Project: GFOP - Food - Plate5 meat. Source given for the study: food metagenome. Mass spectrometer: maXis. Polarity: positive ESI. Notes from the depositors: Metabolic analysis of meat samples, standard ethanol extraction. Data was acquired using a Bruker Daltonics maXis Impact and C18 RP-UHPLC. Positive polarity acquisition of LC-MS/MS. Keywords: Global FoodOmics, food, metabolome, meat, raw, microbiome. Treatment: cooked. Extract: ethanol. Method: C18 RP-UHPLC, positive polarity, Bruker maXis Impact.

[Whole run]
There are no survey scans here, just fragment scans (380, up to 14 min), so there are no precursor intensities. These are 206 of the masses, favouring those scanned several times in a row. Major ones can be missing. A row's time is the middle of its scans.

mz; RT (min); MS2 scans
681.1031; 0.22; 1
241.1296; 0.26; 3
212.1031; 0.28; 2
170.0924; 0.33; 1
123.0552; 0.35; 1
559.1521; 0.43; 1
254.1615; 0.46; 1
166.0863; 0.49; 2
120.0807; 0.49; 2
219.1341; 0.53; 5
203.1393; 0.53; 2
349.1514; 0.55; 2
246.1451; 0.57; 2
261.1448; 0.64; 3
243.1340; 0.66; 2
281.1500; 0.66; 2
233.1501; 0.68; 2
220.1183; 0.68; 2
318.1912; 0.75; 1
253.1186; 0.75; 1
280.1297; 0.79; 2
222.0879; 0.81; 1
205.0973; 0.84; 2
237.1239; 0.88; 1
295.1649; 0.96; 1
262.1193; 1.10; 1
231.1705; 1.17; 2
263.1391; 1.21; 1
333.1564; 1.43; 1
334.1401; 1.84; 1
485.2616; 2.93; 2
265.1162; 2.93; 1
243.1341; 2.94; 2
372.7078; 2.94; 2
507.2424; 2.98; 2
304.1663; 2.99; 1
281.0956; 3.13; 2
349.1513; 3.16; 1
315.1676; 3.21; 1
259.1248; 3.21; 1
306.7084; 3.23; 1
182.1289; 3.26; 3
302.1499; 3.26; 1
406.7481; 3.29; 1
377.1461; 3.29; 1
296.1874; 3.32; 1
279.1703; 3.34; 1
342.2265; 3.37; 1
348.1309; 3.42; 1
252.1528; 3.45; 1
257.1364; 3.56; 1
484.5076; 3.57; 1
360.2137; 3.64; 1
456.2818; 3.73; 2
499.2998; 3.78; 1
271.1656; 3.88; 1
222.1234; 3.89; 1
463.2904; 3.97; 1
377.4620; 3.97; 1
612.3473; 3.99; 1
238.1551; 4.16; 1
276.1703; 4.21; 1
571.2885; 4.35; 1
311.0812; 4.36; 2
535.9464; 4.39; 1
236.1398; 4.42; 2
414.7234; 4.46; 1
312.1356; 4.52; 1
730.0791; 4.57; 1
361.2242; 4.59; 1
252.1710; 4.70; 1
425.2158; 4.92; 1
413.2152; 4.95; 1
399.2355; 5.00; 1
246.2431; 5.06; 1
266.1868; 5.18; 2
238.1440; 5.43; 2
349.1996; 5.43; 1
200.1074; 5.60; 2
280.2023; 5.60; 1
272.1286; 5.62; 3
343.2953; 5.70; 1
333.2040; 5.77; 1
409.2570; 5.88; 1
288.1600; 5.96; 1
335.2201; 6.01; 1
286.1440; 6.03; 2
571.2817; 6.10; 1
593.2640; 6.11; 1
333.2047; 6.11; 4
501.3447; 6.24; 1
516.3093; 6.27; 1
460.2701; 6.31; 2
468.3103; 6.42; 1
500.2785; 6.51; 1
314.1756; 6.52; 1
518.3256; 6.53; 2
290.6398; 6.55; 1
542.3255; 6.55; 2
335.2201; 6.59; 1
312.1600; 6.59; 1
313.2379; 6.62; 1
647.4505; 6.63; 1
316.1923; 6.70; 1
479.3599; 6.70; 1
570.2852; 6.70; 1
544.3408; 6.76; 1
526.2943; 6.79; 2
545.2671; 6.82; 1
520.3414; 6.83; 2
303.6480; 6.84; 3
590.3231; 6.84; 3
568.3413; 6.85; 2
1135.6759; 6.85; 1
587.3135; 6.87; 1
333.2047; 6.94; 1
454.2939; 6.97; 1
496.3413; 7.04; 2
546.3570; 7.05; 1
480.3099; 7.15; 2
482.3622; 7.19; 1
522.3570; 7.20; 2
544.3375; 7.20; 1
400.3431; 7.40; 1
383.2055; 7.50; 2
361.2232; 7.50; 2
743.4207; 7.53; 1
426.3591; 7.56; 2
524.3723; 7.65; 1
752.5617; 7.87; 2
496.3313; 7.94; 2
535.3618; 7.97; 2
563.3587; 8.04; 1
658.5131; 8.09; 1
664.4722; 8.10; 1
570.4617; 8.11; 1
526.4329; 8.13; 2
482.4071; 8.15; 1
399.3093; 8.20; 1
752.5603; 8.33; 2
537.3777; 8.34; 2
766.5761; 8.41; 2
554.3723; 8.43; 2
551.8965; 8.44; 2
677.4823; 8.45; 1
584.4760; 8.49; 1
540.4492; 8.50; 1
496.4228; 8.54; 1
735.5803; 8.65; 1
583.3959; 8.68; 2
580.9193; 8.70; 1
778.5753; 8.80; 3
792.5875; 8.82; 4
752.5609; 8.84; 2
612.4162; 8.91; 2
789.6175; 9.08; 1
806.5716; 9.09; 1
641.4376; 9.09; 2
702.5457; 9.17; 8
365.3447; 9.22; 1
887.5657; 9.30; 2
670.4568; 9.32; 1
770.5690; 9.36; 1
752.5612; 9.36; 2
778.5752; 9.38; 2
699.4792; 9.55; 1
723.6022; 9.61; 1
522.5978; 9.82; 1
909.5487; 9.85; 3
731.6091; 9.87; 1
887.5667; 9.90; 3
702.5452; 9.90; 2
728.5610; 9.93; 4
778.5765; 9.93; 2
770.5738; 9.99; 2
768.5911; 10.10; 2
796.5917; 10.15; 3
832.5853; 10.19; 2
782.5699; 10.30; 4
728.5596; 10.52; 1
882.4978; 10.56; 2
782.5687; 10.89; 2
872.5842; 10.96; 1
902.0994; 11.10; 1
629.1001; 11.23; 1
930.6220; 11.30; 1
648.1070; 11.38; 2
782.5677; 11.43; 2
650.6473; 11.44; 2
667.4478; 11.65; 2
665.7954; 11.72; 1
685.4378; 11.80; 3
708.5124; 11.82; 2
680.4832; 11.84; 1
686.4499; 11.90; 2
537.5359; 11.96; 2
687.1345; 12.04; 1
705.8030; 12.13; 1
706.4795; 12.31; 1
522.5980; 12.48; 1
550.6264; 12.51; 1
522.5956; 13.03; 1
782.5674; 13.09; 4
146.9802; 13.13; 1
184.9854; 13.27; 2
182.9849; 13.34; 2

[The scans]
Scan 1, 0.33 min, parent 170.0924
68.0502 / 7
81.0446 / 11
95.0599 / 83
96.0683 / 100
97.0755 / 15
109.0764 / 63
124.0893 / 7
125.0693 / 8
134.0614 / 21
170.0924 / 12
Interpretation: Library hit: 3-methylhistidine; C7H11N3O2; [M+H]+; C(=O)(O)C(N)Cc1cncn1C. Class: Carboxylic acids and derivatives.
Peak assignments: m/z 68.0502 C4H6N+; m/z 81.0446 C4H5N2+ from *c1cncn1C; m/z 95.0599 C5H7N2+ from *Cc1cncn1C; m/z 97.0755 C5H9N2+ from *Cc1cncn1C; m/z 109.0764 C6H9N2+ (loss of CH3NO2); m/z 170.0924 C7H12N3O2+ precursor

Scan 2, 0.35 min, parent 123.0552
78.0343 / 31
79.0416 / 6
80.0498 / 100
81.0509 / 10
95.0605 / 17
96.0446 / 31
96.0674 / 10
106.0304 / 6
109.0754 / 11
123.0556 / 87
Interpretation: Likely Nicotinamide, NC(=O)c1cccnc1 (C6H6N2O, [M+H]+). Likely class: Pyridines and derivatives.
Peak assignments: m/z 78.0343 C5H4N+ (loss of CH3NO); m/z 80.0498 C5H6N+ (loss of HNCO); m/z 95.0605 C5H7N2+ (loss of CO); m/z 96.0446 C5H6NO+ (loss of HCN); m/z 123.0556 C6H7N2O+ precursor
Candidates for C6H6N2O [M+H]+, with the chance of each: Nicotinamide, NC(=O)c1cccnc1, p=89%; not listed, p=11%

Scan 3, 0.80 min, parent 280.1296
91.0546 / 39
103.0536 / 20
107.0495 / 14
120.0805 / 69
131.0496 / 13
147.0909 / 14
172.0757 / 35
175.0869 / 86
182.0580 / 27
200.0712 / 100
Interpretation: Formula C13H17N3O4, ion [M+H]+. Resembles asparaginyl-phenylalanine (NC(=O)CC(N)C(=O)NC(Cc1ccccc1)C(=O)O) but not peak for peak; possibly an isomer.
Peak assignments: m/z 91.0546 C7H7+; m/z 103.0536 C8H7+; m/z 107.0495 C7H7O+; m/z 120.0805 C8H10N+; m/z 131.0496 C9H7O+; m/z 147.0909 C9H11N2+; m/z 172.0757 C11H10NO+; m/z 175.0869 C10H11N2O+; m/z 182.0580 C9H10O4+•; m/z 200.0712 C12H10NO2+

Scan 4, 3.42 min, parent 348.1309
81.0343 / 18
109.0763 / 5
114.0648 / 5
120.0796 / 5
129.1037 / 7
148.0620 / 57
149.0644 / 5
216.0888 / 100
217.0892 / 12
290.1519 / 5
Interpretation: Tentatively Kinetin Riboside, OCC1OC(n2cnc3c(NCc4ccco4)ncnc32)C(O)C1O (C15H17N5O5, [M+H]+).
Peak assignments: m/z 81.0343 C5H5O+; m/z 109.0763 C6H9N2+; m/z 148.0620 C6H6N5+; m/z 216.0888 C10H10N5O+
Candidates for C15H17N5O5 [M+H]+, with the chance of each: Kinetin Riboside, OCC1OC(n2cnc3c(NCc4ccco4)ncnc32)C(O)C1O, p=60%; OCC1OC(n2ncc3c(NCc4ccco4)ncnc32)C(O)C1O, p=5%; OCC1OC(n2cnc3c(NCc4ccoc4)ncnc32)C(O)C1O, p=3%; OCC1OC(n2cnc3c(NCc4ccco4)nncc32)C(O)C1O, p=3%; not listed, p=29%

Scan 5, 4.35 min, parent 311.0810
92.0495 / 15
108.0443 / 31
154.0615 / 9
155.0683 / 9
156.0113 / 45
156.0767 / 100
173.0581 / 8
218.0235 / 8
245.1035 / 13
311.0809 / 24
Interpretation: Likely Sulfadimethoxine, COc1cc(NS(=O)(=O)c2ccc(N)cc2)nc(OC)n1 (C12H14N4O4S, [M+H]+). Likely class: Benzene and substituted derivatives.
Peak assignments: m/z 92.0495 C6H6N+ from *c1ccc(N)cc1; m/z 108.0443 C6H6NO+; m/z 154.0615 C6H8N3O2+ from *Nc1cc(OC)nc(OC)n1; m/z 156.0113 C6H6NO2S+ from *S(=O)(=O)c1ccc(N)cc1; m/z 156.0767 C6H10N3O2+ from *Nc1cc(OC)nc(OC)n1; m/z 218.0235 C6H8N3O4S+ from *S(=O)(=O)Nc1cc(OC)nc(OC)n1; m/z 245.1035 C12H13N4O2+ (loss of H2O2S); m/z 311.0809 C12H15N4O4S+ precursor
Candidates for C12H14N4O4S [M+H]+, with the chance of each: Sulfadimethoxine, COc1cc(NS(=O)(=O)c2ccc(N)cc2)nc(OC)n1, p=79%; sulphamoprine, COc1cc(OC)nc(NS(=O)(=O)c2ccc(N)cc2)n1, p=9%; Sulfadoxine, COc1ncnc(NS(=O)(=O)c2ccc(N)cc2)c1OC, p=5%; not listed, p=7%

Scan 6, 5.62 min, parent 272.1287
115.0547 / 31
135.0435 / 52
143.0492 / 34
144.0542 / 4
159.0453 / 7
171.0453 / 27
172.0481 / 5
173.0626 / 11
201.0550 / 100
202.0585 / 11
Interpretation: Level 2: Piperyline | C16H17NO3 | [M+H]+ | O=C(C=CC=Cc1ccc2c(c1)OCO2)N1CCCC1. Compound class: Benzodioxoles.
Peak assignments: m/z 115.0547 C9H7+; m/z 135.0435 C8H7O2+; m/z 143.0492 C10H7O+; m/z 201.0550 C12H9O3+ from *C(=O)C=CC=Cc1ccc2c(c1)OCO2

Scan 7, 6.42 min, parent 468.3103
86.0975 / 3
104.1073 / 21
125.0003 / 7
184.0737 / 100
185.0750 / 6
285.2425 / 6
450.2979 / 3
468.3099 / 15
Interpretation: Lipid: LPC 14:0 (C22H46NO7P, [M+H]+).
Peak assignments: m/z 104.1073 C5H14NO+; m/z 125.0003 C2H6O4P+; m/z 184.0737 C5H15NO4P+; m/z 285.2425 C17H33O3+; m/z 468.3099 C22H47NO7P+ precursor

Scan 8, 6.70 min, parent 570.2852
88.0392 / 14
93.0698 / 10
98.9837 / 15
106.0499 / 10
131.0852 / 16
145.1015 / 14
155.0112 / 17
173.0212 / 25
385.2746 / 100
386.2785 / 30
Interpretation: Tentative: LPS 22:6 (C28H44NO9P, [M+H]+). Belongs to lysophosphatidylserine.
Peak assignments: m/z 93.0698 C7H9+; m/z 98.9837 H4O4P+; m/z 106.0499 C3H8NO3+; m/z 131.0852 C10H11+; m/z 145.1015 C11H13+; m/z 155.0112 C3H8O5P+; m/z 173.0212 C3H10O6P+; m/z 385.2746 C25H37O3+

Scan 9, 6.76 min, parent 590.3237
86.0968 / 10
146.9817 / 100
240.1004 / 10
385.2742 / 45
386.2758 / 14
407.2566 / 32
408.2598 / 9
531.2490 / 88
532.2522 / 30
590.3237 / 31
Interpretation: A weak lead: LPC 22:6, C30H50NO7P, [M+Na]+.
Peak assignments: m/z 86.0968 C5H12N+; m/z 146.9817 C2H5NaO4P+; m/z 385.2742 C25H37O3+; m/z 531.2490 C27H41NaO7P+ (loss of C3H9N); m/z 590.3237 C30H50NNaO7P+ precursor

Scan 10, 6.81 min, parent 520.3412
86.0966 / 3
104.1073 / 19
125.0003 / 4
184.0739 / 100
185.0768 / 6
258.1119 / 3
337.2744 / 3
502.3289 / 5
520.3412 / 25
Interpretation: LPC 18:2, C26H50NO7P, [M+H]+; lysophosphatidylcholine by its class-specific fragments.
Peak assignments: m/z 104.1073 C5H14NO+; m/z 125.0003 C2H6O4P+; m/z 184.0739 C5H15NO4P+; m/z 502.3289 C26H49NO6P+ (loss of H2O); m/z 520.3412 C26H51NO7P+ precursor

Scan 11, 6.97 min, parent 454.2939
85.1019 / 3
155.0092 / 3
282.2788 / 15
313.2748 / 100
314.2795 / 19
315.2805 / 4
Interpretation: Lipid: LPE 16:0 (C21H44NO7P, [M+H]+).
Peak assignments: m/z 282.2788 C18H36NO+; m/z 313.2748 C19H37O3+

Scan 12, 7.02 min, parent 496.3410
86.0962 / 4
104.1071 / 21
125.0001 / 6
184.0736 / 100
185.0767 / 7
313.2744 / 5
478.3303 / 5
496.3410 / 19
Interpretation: [M+H]+ of LPC 16:0, C24H50NO7P (rule-based lipid annotation).
Peak assignments: m/z 104.1071 C5H14NO+; m/z 125.0001 C2H6O4P+; m/z 184.0736 C5H15NO4P+; m/z 313.2744 C19H37O3+; m/z 478.3303 C24H49NO6P+ (loss of H2O); m/z 496.3410 C24H51NO7P+ precursor

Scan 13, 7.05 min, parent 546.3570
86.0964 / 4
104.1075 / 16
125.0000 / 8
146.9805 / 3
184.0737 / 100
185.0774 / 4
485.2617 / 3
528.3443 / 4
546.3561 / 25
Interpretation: Likely the lipid LPC 20:3 (C28H52NO7P, [M+H]+).
Peak assignments: m/z 86.0964 C5H12N+; m/z 104.1075 C5H14NO+; m/z 125.0000 C2H6O4P+; m/z 184.0737 C5H15NO4P+; m/z 528.3443 C28H51NO6P+ (loss of H2O); m/z 546.3561 C28H53NO7P+ precursor

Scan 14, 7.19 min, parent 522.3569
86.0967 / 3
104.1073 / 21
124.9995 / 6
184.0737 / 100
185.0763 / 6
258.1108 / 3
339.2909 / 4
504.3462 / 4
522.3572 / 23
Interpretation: Fragments are those of a lysophosphatidylcholine. Mass fits LPC 18:1, C26H52NO7P, as [M+H]+. Double-bond position and branching are not determined.
Peak assignments: m/z 104.1073 C5H14NO+; m/z 124.9995 C2H6O4P+; m/z 184.0737 C5H15NO4P+; m/z 504.3462 C26H51NO6P+ (loss of H2O); m/z 522.3572 C26H53NO7P+ precursor

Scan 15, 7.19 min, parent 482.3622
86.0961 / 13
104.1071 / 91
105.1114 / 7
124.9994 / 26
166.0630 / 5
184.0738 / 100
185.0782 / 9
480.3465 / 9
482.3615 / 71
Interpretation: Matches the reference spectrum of LPC O-16:0: C24H52NO6P, ion [M+H]+. The spectrum gives chain length, not branching or attachment site.
Peak assignments: m/z 86.0961 C5H12N+; m/z 104.1071 C5H14NO+; m/z 124.9994 C2H6O4P+; m/z 166.0630 C5H13NO3P+; m/z 184.0738 C5H15NO4P+; m/z 482.3615 C24H53NO6P+ precursor

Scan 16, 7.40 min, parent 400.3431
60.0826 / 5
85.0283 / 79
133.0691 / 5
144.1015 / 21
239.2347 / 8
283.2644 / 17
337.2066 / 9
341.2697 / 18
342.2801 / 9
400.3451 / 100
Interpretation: Level 3: CAR 16:0 | C23H45NO4 | [M+H]+.
Peak assignments: m/z 85.0283 C4H5O2+; m/z 144.1015 C7H14NO2+; m/z 341.2697 C20H37O4+ (loss of C3H9N); m/z 400.3451 C23H46NO4+ precursor

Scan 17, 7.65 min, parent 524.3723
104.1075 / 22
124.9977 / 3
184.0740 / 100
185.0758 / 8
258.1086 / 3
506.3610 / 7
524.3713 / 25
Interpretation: lysophosphatidylcholine; LPC 18:0; C26H54NO7P; [M+H]+. The spectrum gives chain length, not branching or attachment site.
Peak assignments: m/z 104.1075 C5H14NO+; m/z 184.0740 C5H15NO4P+; m/z 506.3610 C26H53NO6P+ (loss of H2O); m/z 524.3713 C26H55NO7P+ precursor

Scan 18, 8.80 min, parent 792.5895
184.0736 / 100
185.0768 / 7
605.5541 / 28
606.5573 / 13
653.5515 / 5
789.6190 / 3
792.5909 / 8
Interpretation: [M+H]+ of PC O-38:6, C46H82NO7P (rule-based lipid annotation).
Peak assignments: m/z 184.0736 C5H15NO4P+; m/z 605.5541 C42H71NO+•; m/z 653.5515 C43H73O4+; m/z 792.5909 C46H83NO7P+ precursor

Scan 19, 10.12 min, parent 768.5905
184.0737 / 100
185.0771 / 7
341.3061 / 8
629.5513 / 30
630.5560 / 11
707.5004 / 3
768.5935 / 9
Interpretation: [M+H]+ of PC O-36:4, C44H82NO7P (rule-based lipid annotation).
Peak assignments: m/z 184.0737 C5H15NO4P+; m/z 341.3061 C21H41O3+; m/z 629.5513 C41H73O4+; m/z 768.5935 C44H83NO7P+ precursor

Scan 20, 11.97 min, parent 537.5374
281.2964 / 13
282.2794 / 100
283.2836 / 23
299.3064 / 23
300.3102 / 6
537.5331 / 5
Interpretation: Tentatively N-[2-(hexadecanoylamino)ethyl]hexadecanamide, CCCCCCCCCCCCCCCC(=O)NCCNC(=O)CCCCCCCCCCCCCCC or a related isomer (C34H68N2O2, [M+H]+). Likely class: Fatty Acyls.
Peak assignments: m/z 282.2794 C18H36NO+; m/z 299.3064 C18H39N2O+; m/z 537.5331 C34H69N2O2+ precursor

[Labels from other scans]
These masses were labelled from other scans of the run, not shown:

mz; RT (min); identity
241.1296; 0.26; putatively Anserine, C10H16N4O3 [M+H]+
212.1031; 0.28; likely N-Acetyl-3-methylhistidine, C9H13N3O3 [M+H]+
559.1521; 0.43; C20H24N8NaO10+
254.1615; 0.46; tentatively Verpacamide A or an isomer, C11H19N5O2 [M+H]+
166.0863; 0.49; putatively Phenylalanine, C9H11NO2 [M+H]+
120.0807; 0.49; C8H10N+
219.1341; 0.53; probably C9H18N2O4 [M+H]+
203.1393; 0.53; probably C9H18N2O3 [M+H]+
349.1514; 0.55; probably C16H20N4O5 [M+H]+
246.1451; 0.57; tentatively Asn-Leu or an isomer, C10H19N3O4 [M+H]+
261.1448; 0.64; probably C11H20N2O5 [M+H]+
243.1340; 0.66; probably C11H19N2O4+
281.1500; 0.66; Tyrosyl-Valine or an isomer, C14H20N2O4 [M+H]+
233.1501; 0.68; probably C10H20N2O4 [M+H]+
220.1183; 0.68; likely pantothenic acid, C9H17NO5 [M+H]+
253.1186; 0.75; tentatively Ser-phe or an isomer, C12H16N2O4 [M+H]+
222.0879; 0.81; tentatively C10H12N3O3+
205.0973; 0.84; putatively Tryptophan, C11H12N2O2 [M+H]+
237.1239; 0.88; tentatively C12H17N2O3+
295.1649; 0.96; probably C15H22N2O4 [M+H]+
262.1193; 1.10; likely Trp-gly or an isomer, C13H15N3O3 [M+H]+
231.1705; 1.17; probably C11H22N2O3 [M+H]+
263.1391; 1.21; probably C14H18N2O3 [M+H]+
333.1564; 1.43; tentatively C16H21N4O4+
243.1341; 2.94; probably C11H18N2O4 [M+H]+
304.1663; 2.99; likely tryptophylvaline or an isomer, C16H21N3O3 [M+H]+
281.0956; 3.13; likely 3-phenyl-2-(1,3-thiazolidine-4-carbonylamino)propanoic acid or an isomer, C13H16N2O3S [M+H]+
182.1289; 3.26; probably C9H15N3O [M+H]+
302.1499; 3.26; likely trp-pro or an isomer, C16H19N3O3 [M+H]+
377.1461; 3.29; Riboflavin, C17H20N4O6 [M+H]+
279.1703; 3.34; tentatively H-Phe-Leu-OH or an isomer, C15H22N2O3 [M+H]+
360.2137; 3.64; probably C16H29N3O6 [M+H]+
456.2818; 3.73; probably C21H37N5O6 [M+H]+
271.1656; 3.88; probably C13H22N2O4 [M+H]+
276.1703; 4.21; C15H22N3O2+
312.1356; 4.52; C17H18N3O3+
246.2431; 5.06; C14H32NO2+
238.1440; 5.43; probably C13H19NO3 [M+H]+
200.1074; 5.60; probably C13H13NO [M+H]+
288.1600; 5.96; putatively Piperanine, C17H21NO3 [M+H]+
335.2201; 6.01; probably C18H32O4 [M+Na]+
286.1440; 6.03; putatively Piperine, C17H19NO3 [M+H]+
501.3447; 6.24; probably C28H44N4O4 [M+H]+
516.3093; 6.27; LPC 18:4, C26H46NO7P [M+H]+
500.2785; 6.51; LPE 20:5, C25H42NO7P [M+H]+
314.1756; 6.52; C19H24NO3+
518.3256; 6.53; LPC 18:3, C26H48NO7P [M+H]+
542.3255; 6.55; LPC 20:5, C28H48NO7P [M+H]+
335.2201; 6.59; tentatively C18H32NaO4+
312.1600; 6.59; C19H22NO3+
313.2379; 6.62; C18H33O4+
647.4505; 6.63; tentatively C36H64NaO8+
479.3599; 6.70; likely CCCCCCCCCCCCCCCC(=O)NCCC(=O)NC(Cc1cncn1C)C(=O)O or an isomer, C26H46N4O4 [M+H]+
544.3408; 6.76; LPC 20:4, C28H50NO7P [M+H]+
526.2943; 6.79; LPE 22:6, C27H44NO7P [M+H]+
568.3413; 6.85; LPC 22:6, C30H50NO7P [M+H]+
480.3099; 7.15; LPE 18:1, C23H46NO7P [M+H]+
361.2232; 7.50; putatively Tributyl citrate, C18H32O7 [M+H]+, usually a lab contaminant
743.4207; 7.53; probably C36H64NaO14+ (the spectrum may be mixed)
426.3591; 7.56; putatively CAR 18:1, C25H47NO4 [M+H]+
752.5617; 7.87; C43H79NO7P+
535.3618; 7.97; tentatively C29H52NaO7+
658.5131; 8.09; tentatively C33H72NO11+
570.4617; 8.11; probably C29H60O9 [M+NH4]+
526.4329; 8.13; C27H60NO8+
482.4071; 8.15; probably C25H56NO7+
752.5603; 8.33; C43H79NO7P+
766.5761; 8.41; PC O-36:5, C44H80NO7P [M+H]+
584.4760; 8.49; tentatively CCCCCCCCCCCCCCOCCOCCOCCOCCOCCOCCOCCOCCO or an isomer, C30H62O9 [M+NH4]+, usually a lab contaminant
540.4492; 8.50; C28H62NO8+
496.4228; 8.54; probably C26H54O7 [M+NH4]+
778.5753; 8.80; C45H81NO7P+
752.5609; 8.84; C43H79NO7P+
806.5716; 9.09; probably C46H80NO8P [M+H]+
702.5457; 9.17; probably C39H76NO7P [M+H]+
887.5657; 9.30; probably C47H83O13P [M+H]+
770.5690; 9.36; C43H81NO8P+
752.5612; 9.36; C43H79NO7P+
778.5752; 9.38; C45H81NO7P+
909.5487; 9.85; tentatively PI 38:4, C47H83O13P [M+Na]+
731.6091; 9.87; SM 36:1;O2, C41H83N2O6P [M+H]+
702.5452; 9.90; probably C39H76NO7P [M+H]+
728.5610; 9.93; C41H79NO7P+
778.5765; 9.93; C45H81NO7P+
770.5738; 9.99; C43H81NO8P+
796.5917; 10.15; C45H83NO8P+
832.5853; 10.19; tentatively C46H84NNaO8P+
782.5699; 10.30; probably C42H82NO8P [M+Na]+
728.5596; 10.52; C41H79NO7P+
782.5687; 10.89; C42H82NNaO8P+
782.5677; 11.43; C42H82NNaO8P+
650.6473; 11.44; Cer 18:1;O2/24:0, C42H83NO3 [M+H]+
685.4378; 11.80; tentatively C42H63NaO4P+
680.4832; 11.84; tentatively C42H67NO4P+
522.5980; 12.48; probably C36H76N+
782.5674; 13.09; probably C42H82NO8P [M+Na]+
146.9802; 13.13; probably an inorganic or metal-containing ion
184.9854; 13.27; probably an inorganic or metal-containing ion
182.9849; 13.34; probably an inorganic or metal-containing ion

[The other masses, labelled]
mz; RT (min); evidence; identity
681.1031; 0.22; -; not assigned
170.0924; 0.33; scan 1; putatively 3-methylhistidine, C7H11N3O2 [M+H]+
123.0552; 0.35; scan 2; likely Nicotinamide, C6H6N2O [M+H]+
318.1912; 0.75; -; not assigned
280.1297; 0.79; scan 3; tentatively asparaginyl-phenylalanine or an isomer, C13H17N3O4 [M+H]+
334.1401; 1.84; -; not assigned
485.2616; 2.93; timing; probably [2M+H]+ of the molecule that gives 243.1341 (C11H18N2O4)
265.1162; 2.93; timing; probably [M+Na]+ of the molecule that gives 243.1341 (C11H18N2O4)
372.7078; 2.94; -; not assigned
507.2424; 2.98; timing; probably [2M+Na]+ of the molecule that gives 243.1341 (C11H18N2O4)
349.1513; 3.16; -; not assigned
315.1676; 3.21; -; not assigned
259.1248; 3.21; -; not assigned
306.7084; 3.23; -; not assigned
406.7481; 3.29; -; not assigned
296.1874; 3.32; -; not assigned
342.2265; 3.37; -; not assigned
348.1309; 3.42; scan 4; tentatively Kinetin Riboside, C15H17N5O5 [M+H]+
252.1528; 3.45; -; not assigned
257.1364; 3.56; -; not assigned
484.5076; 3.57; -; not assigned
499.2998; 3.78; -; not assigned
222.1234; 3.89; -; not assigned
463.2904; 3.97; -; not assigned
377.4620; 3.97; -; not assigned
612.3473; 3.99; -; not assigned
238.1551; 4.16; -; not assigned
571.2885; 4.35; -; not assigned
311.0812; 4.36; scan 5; likely Sulfadimethoxine, C12H14N4O4S [M+H]+, often an added standard
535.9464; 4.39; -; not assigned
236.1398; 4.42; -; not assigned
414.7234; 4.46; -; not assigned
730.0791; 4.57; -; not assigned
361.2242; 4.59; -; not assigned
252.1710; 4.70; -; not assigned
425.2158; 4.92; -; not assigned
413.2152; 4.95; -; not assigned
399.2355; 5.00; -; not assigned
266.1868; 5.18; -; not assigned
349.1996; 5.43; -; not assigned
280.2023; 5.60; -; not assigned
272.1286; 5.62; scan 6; putatively Piperyline, C16H17NO3 [M+H]+
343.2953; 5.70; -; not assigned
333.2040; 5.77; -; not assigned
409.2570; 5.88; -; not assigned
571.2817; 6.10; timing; probably [2M+H]+ of the molecule that gives 286.1440 (putatively Piperine)
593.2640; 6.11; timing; probably [2M+Na]+ of the molecule that gives 286.1440 (putatively Piperine)
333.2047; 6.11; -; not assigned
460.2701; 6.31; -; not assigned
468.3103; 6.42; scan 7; LPC 14:0, C22H46NO7P [M+H]+
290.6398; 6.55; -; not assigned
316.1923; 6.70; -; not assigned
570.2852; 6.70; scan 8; tentatively LPS 22:6 or an isomer, C28H44NO9P [M+H]+
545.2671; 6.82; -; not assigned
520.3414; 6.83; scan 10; LPC 18:2, C26H50NO7P [M+H]+
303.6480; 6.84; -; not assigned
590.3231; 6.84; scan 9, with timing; probably [M+Na]+ of the molecule that gives 568.3413 (LPC 22:6)
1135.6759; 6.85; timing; probably [2M+H]+ of the molecule that gives 568.3413 (LPC 22:6)
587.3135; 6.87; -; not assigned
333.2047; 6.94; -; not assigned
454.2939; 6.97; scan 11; LPE 16:0, C21H44NO7P [M+H]+
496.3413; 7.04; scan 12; LPC 16:0, C24H50NO7P [M+H]+
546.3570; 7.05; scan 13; likely LPC 20:3, C28H52NO7P [M+H]+
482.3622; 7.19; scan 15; putatively LPC O-16:0, C24H52NO6P [M+H]+
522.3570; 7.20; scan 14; LPC 18:1, C26H52NO7P [M+H]+
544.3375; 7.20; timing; probably [M+Na]+ of the molecule that gives 522.3570 (LPC 18:1)
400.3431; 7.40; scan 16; CAR 16:0, C23H45NO4 [M+H]+
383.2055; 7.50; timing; probably [M+Na]+ of the molecule that gives 361.2232 (putatively Tributyl citrate), usually a lab contaminant
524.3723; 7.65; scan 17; LPC 18:0, C26H54NO7P [M+H]+
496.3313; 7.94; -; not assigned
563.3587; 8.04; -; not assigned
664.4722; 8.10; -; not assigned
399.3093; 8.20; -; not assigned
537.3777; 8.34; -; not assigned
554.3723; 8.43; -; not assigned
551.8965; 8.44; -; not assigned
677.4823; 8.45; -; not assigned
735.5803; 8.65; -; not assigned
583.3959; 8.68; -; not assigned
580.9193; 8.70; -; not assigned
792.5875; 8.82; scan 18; PC O-38:6, C46H82NO7P [M+H]+
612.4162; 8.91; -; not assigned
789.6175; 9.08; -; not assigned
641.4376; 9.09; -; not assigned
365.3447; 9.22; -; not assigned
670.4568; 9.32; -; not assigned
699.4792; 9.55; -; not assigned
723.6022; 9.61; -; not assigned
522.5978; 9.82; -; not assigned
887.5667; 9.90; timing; probably [M+H]+ of the molecule that gives 909.5487 (tentatively PI 38:4)
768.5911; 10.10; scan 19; PC O-36:4, C44H82NO7P [M+H]+
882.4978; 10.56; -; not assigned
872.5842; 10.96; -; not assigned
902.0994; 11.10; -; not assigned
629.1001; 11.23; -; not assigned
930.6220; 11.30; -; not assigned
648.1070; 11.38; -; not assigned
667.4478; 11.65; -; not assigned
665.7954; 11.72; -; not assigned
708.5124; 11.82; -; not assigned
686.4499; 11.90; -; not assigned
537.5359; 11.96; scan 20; tentatively N-[2-(hexadecanoylamino)ethyl]hexadecanamide or an isomer, C34H68N2O2 [M+H]+, usually a lab contaminant
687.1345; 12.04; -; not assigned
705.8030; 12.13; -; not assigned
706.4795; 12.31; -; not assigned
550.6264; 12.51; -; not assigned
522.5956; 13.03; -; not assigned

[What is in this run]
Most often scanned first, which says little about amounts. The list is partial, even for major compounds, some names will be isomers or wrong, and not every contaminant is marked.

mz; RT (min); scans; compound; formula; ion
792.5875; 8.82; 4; PC O-38:6; C46H82NO7P; [M+H]+
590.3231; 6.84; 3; LPC 22:6; C30H50NO7P; probably [M+Na]+
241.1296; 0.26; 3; putatively Anserine; C10H16N4O3; [M+H]+
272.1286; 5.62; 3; putatively Piperyline; C16H17NO3; [M+H]+
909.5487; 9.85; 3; tentatively PI 38:4; C47H83O13P; [M+Na]+
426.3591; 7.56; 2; putatively CAR 18:1; C25H47NO4; [M+H]+
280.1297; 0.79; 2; tentatively asparaginyl-phenylalanine or an isomer; C13H17N3O4; [M+H]+
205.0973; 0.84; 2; putatively Tryptophan; C11H12N2O2; [M+H]+
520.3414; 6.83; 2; LPC 18:2; C26H50NO7P; [M+H]+
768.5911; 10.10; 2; PC O-36:4; C44H82NO7P; [M+H]+
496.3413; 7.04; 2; LPC 16:0; C24H50NO7P; [M+H]+
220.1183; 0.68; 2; likely pantothenic acid; C9H17NO5; [M+H]+
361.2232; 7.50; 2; putatively Tributyl citrate, usually a lab contaminant; C18H32O7; [M+H]+
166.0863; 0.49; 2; putatively Phenylalanine; C9H11NO2; [M+H]+
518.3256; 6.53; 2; LPC 18:3; C26H48NO7P; [M+H]+
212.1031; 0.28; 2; likely N-Acetyl-3-methylhistidine; C9H13N3O3; [M+H]+
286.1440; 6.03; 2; putatively Piperine; C17H19NO3; [M+H]+
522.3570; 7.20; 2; LPC 18:1; C26H52NO7P; [M+H]+
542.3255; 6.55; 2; LPC 20:5; C28H48NO7P; [M+H]+
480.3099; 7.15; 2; LPE 18:1; C23H46NO7P; [M+H]+
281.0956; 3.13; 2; likely 3-phenyl-2-(1,3-thiazolidine-4-carbonylamino)propanoic acid or an isomer; C13H16N2O3S; [M+H]+
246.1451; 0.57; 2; tentatively Asn-Leu or an isomer; C10H19N3O4; [M+H]+
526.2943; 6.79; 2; LPE 22:6; C27H44NO7P; [M+H]+
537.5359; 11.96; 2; tentatively N-[2-(hexadecanoylamino)ethyl]hexadecanamide or an isomer, usually a lab contaminant; C34H68N2O2; [M+H]+
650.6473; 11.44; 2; Cer 18:1;O2/24:0; C42H83NO3; [M+H]+
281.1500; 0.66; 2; Tyrosyl-Valine or an isomer; C14H20N2O4; [M+H]+
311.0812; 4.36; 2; likely Sulfadimethoxine, often an added standard; C12H14N4O4S; [M+H]+
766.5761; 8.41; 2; PC O-36:5; C44H80NO7P; [M+H]+
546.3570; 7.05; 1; likely LPC 20:3; C28H52NO7P; [M+H]+
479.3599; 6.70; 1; likely CCCCCCCCCCCCCCCC(=O)NCCC(=O)NC(Cc1cncn1C)C(=O)O or an isomer; C26H46N4O4; [M+H]+
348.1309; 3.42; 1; tentatively Kinetin Riboside; C15H17N5O5; [M+H]+
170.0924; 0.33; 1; putatively 3-methylhistidine; C7H11N3O2; [M+H]+
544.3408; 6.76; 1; LPC 20:4; C28H50NO7P; [M+H]+
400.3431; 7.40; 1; CAR 16:0; C23H45NO4; [M+H]+
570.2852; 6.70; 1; tentatively LPS 22:6 or an isomer; C28H44NO9P; [M+H]+
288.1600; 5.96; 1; putatively Piperanine; C17H21NO3; [M+H]+
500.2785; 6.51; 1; LPE 20:5; C25H42NO7P; [M+H]+
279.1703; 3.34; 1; tentatively H-Phe-Leu-OH or an isomer; C15H22N2O3; [M+H]+
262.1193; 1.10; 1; likely Trp-gly or an isomer; C13H15N3O3; [M+H]+
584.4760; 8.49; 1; tentatively CCCCCCCCCCCCCCOCCOCCOCCOCCOCCOCCOCCOCCO or an isomer, usually a lab contaminant; C30H62O9; [M+NH4]+
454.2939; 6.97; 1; LPE 16:0; C21H44NO7P; [M+H]+
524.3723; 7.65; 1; LPC 18:0; C26H54NO7P; [M+H]+
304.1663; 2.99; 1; likely tryptophylvaline or an isomer; C16H21N3O3; [M+H]+
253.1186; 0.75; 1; tentatively Ser-phe or an isomer; C12H16N2O4; [M+H]+
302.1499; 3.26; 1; likely trp-pro or an isomer; C16H19N3O3; [M+H]+
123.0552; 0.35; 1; likely Nicotinamide; C6H6N2O; [M+H]+
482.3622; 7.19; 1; putatively LPC O-16:0; C24H52NO6P; [M+H]+
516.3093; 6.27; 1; LPC 18:4; C26H46NO7P; [M+H]+
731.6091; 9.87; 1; SM 36:1;O2; C41H83N2O6P; [M+H]+
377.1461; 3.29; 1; Riboflavin; C17H20N4O6; [M+H]+
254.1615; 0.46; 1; tentatively Verpacamide A or an isomer; C11H19N5O2; [M+H]+
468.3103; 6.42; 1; LPC 14:0; C22H46NO7P; [M+H]+